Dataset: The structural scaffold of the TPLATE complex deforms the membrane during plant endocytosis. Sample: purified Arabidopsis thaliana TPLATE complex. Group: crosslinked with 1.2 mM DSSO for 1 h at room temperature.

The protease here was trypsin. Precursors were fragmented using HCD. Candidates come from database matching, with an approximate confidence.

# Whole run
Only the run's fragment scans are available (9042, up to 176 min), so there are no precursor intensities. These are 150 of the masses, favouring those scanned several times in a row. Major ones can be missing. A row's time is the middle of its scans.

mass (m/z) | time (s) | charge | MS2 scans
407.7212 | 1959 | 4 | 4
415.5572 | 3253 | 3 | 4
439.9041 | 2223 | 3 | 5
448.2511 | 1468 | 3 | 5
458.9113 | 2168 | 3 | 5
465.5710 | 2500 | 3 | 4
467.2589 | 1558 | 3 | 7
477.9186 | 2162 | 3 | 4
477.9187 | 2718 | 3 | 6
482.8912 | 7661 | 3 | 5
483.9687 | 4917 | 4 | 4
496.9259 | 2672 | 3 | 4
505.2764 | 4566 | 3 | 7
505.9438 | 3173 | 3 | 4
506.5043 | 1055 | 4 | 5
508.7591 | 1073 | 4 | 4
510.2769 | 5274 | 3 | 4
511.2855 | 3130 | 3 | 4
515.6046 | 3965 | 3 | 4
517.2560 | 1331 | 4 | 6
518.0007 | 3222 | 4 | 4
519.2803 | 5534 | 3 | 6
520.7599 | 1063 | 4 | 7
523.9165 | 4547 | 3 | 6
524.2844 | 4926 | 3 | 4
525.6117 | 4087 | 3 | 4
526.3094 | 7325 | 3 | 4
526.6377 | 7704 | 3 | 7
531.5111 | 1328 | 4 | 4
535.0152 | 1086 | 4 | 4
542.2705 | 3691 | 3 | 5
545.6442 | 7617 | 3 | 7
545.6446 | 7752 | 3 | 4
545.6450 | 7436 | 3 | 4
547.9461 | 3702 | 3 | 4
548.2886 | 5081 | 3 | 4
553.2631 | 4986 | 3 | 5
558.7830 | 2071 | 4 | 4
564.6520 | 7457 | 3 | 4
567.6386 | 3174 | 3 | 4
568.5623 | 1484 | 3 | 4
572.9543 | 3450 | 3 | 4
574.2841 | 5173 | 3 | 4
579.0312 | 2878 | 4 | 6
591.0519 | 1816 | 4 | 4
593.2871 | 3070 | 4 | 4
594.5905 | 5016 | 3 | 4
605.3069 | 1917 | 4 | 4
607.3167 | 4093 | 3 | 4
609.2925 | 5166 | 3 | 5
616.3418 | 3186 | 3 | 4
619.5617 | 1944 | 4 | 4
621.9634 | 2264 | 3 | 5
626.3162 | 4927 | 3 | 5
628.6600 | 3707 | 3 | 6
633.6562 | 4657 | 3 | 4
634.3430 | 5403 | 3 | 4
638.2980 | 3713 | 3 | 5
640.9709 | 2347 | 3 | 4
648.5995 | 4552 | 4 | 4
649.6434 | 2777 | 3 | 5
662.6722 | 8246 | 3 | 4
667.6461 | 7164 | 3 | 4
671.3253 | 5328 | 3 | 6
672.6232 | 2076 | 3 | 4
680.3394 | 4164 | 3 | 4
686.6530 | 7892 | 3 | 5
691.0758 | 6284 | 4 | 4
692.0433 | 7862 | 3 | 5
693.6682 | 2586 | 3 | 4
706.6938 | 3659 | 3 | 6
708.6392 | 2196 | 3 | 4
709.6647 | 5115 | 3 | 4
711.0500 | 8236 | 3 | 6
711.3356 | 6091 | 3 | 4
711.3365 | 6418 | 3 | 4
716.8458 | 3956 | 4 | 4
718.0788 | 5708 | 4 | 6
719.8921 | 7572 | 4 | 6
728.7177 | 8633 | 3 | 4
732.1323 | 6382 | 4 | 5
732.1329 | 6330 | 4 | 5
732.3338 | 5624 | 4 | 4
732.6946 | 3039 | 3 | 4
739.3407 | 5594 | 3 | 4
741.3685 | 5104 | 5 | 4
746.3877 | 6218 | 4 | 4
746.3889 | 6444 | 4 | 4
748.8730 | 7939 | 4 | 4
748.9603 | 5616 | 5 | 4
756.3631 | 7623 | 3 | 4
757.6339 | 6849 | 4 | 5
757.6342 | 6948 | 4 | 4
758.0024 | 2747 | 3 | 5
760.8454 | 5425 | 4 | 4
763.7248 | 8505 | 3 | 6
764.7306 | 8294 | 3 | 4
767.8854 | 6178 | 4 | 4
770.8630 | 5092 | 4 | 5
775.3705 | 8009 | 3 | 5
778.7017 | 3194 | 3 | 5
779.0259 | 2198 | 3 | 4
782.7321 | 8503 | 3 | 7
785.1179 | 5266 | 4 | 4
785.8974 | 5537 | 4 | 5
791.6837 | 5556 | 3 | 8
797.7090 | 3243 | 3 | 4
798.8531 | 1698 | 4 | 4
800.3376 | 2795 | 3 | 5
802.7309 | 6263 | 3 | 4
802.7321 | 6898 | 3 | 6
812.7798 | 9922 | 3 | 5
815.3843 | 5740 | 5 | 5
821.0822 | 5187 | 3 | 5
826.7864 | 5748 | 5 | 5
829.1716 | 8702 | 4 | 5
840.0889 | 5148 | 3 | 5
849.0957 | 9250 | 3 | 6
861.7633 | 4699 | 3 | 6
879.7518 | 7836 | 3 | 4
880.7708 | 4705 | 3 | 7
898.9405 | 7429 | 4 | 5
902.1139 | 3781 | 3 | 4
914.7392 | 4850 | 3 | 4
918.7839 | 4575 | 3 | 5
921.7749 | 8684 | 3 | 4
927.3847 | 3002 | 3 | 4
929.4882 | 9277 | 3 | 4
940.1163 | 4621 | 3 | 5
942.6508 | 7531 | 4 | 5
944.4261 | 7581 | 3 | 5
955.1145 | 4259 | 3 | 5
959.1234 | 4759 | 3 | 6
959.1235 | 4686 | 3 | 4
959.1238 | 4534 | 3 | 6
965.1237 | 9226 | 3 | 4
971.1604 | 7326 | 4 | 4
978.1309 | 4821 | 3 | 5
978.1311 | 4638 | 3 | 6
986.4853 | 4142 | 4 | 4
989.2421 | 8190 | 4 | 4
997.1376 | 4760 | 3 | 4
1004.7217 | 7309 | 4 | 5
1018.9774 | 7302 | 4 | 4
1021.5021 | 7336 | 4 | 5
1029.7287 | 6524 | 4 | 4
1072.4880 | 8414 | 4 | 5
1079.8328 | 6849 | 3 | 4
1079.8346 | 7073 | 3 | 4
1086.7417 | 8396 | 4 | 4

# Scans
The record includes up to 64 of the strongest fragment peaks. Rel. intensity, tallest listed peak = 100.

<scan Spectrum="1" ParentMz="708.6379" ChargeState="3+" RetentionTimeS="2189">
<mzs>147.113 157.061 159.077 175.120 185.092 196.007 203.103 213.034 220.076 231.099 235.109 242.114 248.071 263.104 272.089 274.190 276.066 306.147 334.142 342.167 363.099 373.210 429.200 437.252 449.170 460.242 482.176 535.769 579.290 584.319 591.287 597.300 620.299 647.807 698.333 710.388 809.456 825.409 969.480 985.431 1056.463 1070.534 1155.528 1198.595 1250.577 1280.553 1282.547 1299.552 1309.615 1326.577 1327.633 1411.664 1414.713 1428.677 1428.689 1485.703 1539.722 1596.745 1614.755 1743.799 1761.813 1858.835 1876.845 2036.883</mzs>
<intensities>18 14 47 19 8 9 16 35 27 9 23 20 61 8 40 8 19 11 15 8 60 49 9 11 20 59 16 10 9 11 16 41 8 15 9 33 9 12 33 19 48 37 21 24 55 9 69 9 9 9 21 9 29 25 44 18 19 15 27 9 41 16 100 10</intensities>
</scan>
Proposed peptide: SC[Carbamidomethyl]DFE[Carbamidomethyl]TEQTC[Carbamidomethyl]VLHSPEK - 65%; alternatively SC[Carbamidomethyl]DFETE[Carbamidomethyl]QTC[Carbamidomethyl]VLHSPEK - 5%
Localization is not certain.
Explained peaks (best match): y1+ 147.113, internal SP 185.092, internal TE-CO 203.103, a2+ 220.076, internal TE 231.099, internal DF-CO 235.109, b2+ 248.071, internal DF 263.104, internal C[Carbamidomethyl]D 276.066, internal FE[Carbamidomethyl]-CO 306.147, internal FE[Carbamidomethyl] 334.142, b3+ 363.099, y3+ 373.210, internal VLHS 437.252, internal DFE[Carbamidomethyl] 449.170, y4+ 460.242, y9++ 535.769, y5-H2O+ 579.290, y10-NH3++ 591.287, y5+ 597.300, y6+ 710.388, y7+ 809.456, y8+ 969.480, y9+ 1070.534, y10+ 1198.595, y11-H2O+ 1309.615, y11+ 1327.633, y12-NH3+ 1411.664, y12+ 1428.677, y13-H2O+ 1596.745, y13+ 1614.755, y14-H2O+ 1743.799, y14+ 1761.813, y15-H2O+ 1858.835, y15+ 1876.845, y16+ 2036.883

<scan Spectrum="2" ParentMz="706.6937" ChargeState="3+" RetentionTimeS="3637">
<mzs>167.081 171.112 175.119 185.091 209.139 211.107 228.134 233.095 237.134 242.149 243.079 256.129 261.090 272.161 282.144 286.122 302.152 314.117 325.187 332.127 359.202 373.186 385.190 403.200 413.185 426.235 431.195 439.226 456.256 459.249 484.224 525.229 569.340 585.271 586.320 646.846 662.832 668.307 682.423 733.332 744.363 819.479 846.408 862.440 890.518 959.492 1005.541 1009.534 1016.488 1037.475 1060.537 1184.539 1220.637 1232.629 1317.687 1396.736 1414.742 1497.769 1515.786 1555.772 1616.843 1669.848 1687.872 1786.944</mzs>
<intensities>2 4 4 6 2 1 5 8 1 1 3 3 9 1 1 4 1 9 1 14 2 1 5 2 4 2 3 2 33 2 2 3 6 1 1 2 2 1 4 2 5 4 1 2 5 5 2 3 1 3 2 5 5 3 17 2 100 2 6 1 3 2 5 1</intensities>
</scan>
Proposed peptide: EMAVATTPPSQDAHLLPPSR - 99%
Explained peaks: internal PS-H2O 167.081, internal AV 171.112, y1+ 175.119, internal PS 185.091, a2+ 233.095, internal AVA 242.149, b2-H2O+ 243.079, b2+ 261.090, internal VAT 272.161, internal PPS 282.144, internal MAV 302.152, b3-H2O+ 314.117, b3+ 332.127, y3+ 359.202, a4+ 403.200, b4-H2O+ 413.185, b4+ 431.195, y4-NH3+ 439.226, y4+ 456.256, b5-H2O+ 484.224, internal PPSQD 525.229, y5+ 569.340, b6-H2O+ 585.271, y6+ 682.423, y7+ 819.479, y8+ 890.518, y9+ 1005.541, y11+ 1220.637, y12+ 1317.687, y13-H2O+ 1396.736, y13+ 1414.742, y14-H2O+ 1497.769, y14+ 1515.786, y15+ 1616.843, y16-H2O+ 1669.848, y16+ 1687.872, y17+ 1786.944

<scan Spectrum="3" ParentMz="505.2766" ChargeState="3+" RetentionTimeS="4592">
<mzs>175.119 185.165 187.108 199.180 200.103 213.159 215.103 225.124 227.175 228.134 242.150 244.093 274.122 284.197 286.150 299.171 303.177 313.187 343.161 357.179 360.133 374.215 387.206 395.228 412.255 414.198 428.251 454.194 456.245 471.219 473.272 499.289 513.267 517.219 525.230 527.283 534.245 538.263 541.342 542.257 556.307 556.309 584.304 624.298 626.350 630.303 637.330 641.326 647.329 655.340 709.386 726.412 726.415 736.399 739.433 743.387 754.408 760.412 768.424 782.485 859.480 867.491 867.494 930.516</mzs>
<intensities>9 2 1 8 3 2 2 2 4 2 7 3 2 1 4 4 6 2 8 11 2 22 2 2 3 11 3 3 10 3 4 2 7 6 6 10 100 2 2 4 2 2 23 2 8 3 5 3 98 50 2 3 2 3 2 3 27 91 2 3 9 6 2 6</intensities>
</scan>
Proposed peptide: LQDVQAVLLC[Carbamidomethyl]AQR - 99%
Explained peaks: y1+ 175.119, internal VL-CO 185.165, internal DV-CO 187.108, internal LL-CO 199.180, internal QA 200.103, internal VL 213.159, internal DV 215.103, b2-NH3+ 225.124, internal LL 227.175, internal VQ 228.134, b2+ 242.150, internal QD 244.093, internal LC[Carbamidomethyl] 274.122, internal AVL 284.197, y2-NH3+ 286.150, internal VQA 299.171, y2+ 303.177, internal QDV 343.161, b3+ 357.179, internal C[Carbamidomethyl]AQ 360.133, y3+ 374.215, internal LLC[Carbamidomethyl] 387.206, internal QAVL 412.255, internal DVQA 414.198, a4+ 428.251, b4+ 456.245, internal QDVQ 471.219, y4-NH3+ 517.219, y4+ 534.245, a5+ 556.309, b5+ 584.304, y5-NH3+ 630.303, b6-H2O+ 637.330, y5+ 647.329, b6+ 655.340, a7+ 726.415, b7-H2O+ 736.399, y6-NH3+ 743.387, b7+ 754.408, y6+ 760.412, y7+ 859.480, b8+ 867.494, y8+ 930.516

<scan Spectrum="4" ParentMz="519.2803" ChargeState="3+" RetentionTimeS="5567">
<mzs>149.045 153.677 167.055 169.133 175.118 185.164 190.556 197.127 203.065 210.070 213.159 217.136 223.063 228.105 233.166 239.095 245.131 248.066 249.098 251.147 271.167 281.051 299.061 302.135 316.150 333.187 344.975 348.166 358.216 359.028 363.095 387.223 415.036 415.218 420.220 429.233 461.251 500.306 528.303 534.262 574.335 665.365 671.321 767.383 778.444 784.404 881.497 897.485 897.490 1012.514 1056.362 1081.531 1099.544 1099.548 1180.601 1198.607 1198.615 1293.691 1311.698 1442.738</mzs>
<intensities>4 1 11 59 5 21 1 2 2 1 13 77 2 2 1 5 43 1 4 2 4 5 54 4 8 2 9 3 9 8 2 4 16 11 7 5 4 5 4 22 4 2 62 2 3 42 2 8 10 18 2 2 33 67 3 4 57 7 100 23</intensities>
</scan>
Proposed peptide: LMLVSDILHNSSAR - 98%
Explained peaks: y1+ 175.118, internal LV-CO 185.164, internal SD 203.065, internal LV 213.159, a2+ 217.136, b2+ 245.131, internal LH 251.147, internal VSD 302.135, internal SDI 316.150, y3+ 333.187, b3+ 358.216, internal LVSD 415.218, y4+ 420.220, internal SDIL 429.233, y5+ 534.262, y6+ 671.321, y7-NH3+ 767.383, y7+ 784.404, y8+ 897.490, y9+ 1012.514, y10-H2O+ 1081.531, y10+ 1099.548, y11-H2O+ 1180.601, y11+ 1198.615, y12-H2O+ 1293.691, y12+ 1311.698, y13+ 1442.738

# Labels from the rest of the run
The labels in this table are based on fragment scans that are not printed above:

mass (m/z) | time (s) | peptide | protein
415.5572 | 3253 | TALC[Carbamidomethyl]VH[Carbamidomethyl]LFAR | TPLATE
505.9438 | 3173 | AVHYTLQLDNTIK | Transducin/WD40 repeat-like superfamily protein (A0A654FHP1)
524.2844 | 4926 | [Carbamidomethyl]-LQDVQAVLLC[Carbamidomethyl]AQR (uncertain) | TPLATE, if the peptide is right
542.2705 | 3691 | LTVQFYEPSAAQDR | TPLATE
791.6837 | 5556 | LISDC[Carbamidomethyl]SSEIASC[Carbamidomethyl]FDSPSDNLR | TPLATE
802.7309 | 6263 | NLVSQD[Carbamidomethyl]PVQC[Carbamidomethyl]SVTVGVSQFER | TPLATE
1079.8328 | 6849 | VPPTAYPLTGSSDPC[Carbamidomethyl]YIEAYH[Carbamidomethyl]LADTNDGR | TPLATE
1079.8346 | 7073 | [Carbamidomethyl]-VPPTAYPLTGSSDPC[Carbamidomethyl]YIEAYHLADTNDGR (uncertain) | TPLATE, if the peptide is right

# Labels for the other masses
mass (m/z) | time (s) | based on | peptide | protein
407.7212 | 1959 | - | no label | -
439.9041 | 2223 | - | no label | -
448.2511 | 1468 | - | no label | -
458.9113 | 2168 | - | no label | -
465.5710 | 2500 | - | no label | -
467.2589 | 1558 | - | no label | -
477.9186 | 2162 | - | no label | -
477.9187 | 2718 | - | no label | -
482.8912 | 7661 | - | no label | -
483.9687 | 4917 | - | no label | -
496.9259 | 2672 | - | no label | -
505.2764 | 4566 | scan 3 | LQDVQAVLLC[Carbamidomethyl]AQR | TPLATE
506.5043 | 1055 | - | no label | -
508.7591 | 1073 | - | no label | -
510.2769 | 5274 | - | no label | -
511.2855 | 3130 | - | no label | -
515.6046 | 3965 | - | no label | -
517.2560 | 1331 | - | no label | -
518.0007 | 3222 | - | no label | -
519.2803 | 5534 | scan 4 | LMLVSDILHNSSAR | RRC1 (or a close relative)
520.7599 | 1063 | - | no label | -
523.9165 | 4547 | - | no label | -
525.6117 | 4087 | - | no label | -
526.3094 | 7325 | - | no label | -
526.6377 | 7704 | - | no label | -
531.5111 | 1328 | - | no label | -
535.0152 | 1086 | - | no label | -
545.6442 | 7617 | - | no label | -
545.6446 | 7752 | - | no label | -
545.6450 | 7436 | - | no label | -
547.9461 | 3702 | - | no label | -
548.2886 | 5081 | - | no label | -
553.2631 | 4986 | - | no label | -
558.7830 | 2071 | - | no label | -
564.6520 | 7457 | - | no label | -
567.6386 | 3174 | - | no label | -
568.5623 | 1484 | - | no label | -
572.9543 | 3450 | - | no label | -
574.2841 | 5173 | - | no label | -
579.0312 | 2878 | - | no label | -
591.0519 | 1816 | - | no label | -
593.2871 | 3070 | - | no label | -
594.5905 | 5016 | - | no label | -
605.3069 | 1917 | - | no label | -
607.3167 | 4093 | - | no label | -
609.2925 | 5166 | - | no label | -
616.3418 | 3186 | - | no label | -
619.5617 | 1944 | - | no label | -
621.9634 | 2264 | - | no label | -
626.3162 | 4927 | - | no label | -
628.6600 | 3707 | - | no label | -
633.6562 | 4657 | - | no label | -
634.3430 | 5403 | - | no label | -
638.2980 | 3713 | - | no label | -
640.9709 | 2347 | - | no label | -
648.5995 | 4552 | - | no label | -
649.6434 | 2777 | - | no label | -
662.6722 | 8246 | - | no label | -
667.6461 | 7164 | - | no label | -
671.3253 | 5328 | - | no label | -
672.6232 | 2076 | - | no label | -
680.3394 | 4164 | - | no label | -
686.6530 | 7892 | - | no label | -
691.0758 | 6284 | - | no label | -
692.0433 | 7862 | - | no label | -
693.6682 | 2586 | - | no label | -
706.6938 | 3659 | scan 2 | EMAVATTPPSQDAHLLPPSR | RAF20
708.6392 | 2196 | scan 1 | SC[Carbamidomethyl]DFE[Carbamidomethyl]TEQTC[Carbamidomethyl]VLHSPEK (uncertain) | Transducin/WD40 repeat-like superfamily protein (A0A654FHP1), if the peptide is right
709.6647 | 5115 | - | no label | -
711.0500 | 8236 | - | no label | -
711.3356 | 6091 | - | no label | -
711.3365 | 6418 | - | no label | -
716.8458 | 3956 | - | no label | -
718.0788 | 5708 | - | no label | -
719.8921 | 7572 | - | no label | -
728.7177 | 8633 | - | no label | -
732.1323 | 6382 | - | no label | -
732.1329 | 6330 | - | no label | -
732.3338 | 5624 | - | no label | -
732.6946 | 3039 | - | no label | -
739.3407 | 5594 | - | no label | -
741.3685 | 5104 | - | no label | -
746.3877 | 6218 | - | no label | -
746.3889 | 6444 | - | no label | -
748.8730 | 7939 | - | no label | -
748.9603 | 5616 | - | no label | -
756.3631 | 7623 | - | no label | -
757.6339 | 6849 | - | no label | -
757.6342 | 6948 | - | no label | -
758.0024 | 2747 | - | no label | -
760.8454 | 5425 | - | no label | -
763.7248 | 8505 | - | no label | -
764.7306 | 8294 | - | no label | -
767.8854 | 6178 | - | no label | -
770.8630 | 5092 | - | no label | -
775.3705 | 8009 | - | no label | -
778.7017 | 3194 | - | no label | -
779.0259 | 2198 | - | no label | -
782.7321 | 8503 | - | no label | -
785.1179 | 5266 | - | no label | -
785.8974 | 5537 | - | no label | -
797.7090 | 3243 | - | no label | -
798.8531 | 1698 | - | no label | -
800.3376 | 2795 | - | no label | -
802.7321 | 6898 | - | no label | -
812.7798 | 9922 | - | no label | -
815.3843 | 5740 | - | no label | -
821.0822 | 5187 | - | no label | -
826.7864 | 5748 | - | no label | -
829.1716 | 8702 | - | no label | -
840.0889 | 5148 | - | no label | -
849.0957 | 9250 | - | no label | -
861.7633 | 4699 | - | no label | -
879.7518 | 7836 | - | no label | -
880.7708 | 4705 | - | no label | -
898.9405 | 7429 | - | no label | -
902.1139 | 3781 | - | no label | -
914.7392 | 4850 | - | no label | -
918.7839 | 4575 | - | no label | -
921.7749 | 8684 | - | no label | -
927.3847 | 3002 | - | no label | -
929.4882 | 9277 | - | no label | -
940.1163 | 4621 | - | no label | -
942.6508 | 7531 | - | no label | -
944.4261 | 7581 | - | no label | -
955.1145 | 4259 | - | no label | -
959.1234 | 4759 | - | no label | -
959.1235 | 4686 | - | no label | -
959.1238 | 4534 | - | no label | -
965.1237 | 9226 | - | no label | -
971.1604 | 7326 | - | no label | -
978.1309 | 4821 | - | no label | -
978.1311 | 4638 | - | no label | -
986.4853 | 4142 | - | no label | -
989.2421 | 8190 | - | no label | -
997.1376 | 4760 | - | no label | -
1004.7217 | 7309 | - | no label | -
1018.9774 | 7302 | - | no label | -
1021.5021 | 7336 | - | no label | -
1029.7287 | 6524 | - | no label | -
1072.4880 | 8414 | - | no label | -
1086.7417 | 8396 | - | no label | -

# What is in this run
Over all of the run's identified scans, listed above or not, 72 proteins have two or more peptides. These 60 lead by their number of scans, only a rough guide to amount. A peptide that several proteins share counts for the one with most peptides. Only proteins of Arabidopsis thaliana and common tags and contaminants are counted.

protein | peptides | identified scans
Protein TPLATE (TPLATE, F4J8D3) | 30 | 179
Transducin/WD40 repeat-like superfamily protein (TWD40-2, F4KIH8) | 33 | 98
Transducin/WD40 repeat-like superfamily protein (AN1_LOCUS15418, A0A654FHP1) | 38 | 69
SH3 domain-containing protein (TASH3, F4IL68) | 20 | 48
Calcium-binding EF hand family protein (AN1_LOCUS2300, A0A654ECX6) | 13 | 45
hypothetical protein (AXX17_At5g56720, A0A178UDG0) | 12 | 28
RAF-like serine/threonine-protein kinase 20 (RAF20, Q9SAJ2) | 9 | 18
Protein RRC1 (RRC1, Q9C5J3) | 6 | 15
Spliceosome-associated protein 130 A (SAP130A, P0DKL4) | 11 | 14
Calcium-binding EF hand family protein (ATEH1, Q9LM78) | 5 | 10
Tubulin beta-4 chain (TUBB4, P24636) | 8 | 9
Glyceraldehyde-3-phosphate dehydrogenase GAPC1, cytosolic (GAPC1, P25858) | 8 | 9
Acetyl-CoA carboxylase 2 (ACC2, F4I1L3) | 7 | 9
Tubulin alpha-2 chain (TUBA2, B9DGT7) | 7 | 9
Trypsin (P00761, Sus scrofa), a common contaminant | 2 | 9
Uncharacterized protein (C24_LOCUS7997, A0A5S9WZ03) | 7 | 8
Protein kinase domain-containing protein (At1g16270, A0A5S9UQU0) | 5 | 8
Keratin, type I cytoskeletal 10 (KRT10, P13645, Homo sapiens), a common contaminant | 6 | 7
Biotin carboxylase, chloroplastic (CAC2, O04983) | 5 | 7
Uncharacterized protein (AXX17_At3g44550, A0A178V8C7) | 6 | 6
Flocculation protein (DUF1296) (At3g07660, Q0WUY5) | 5 | 6
Heat shock 70 kDa protein 4 (HSP70-4, Q9LHA8) | 4 | 6
S-adenosylmethionine synthase 4 (METK4, Q9LUT2) | 5 | 5
Eukaryotic translation initiation factor 4G (EIF4G, Q76E23) | 5 | 5
Tubulin beta-7 chain (TUBB7, P29515) | 4 | 4
Regulator of nonsense transcripts 1 homolog (UPF1, Q9FJR0) | 4 | 4
Keratin, type II cytoskeletal 1 (KRT1, P04264, Homo sapiens), a common contaminant | 4 | 4
Regulator of Vps4 activity in the MVB pathway protein (AN1_LOCUS3453, A0A654EF48) | 3 | 4
Coatomer subunit zeta (AT9943_LOCUS1327, A0A7G2DVM6) | 3 | 4
Eukaryotic translation initiation factor 5A-2 (ELF5A-2, Q93VP3) | 2 | 4
Nuclear transport factor 2 (NTF2, Q9FME2) | 3 | 3
Zinc finger CCCH domain-containing protein 4 (At1g07360, Q9LNV5) (or a close relative) | 3 | 3
Polyadenylate-binding protein 4 (PAB4, O22173) | 3 | 3
Elongation factor 2 (LOS1, Q9ASR1) | 3 | 3
Proline-rich spliceosome-associated (PSP) family protein (At4g21660, A0A1P8B4Y6) | 3 | 3
hypothetical protein (AT9943_LOCUS23146, A0A7G2FJ62) | 3 | 3
Chaperone protein dnaJ 3 (ATJ3, Q94AW8) | 2 | 3
Heat shock 70 kDa protein 3 (HSP70-3, O65719) | 2 | 3
Eukaryotic translation initiation factor 4E-1 (EIF4E1, O23252) | 2 | 3
Tubulin beta-3 chain (TUBB3, Q9ASR0) | 2 | 3
Ricin B-like lectin EULS3 (EULS3, Q945P1) | 2 | 2
Phosphoenolpyruvate carboxykinase (ATP) 1 (PCK1, Q9T074) | 2 | 2
Paired amphipathic helix protein Sin3-like 2 (SNL2, Q9LFQ3) | 2 | 2
Importin subunit alpha-2 (IMPA2, F4JL11) | 2 | 2
Protein PHYTOCHROME-DEPENDENT LATE-FLOWERING (PHL, F4IDB2) | 2 | 2
Pre-mRNA-processing-splicing factor 8A (PRP8A, Q9SSD2) (or a close relative) | 2 | 2
Transportin-1 (TRN1, Q8H0U4) | 2 | 2
Asparagine synthetase [glutamine-hydrolyzing] 3 (ASN3, Q9LFU1) | 2 | 2
Histone acetyltransferase GCN5 (HAG1, Q9AR19) | 2 | 2
DEAD-box ATP-dependent RNA helicase 37 (RH37, Q84W89) | 2 | 2
Tryptophan synthase beta chain 1, chloroplastic (TSB1, P14671) | 2 | 2
Actin-7 (ACT7, P53492) (or a close relative) | 2 | 2
Protein PAL OF QUIRKY (POQ, Q9LF06) | 2 | 2
Heat shock 70 kDa protein 7, chloroplastic (HSP70-7, Q9LTX9) | 2 | 2
Transcription initiation factor TFIID subunit 12b (TAF12B, Q940A7) | 2 | 2
Histone deacetylase 19 (HDA19, O22446) | 2 | 2
Pumilio homolog 6, chloroplastic (APUM6, Q9C5E7) | 2 | 2
U1 small nuclear ribonucleoprotein C (At4g03120, Q56XE4) | 2 | 2
SUPPRESSOR-OF-WHITE-APRICOT/SURP RNA-binding domain containing protein 1 (SWAP1, O49570) | 2 | 2
DExH-box ATP-dependent RNA helicase DExH12 (BRR2A, Q9SYP1) | 2 | 2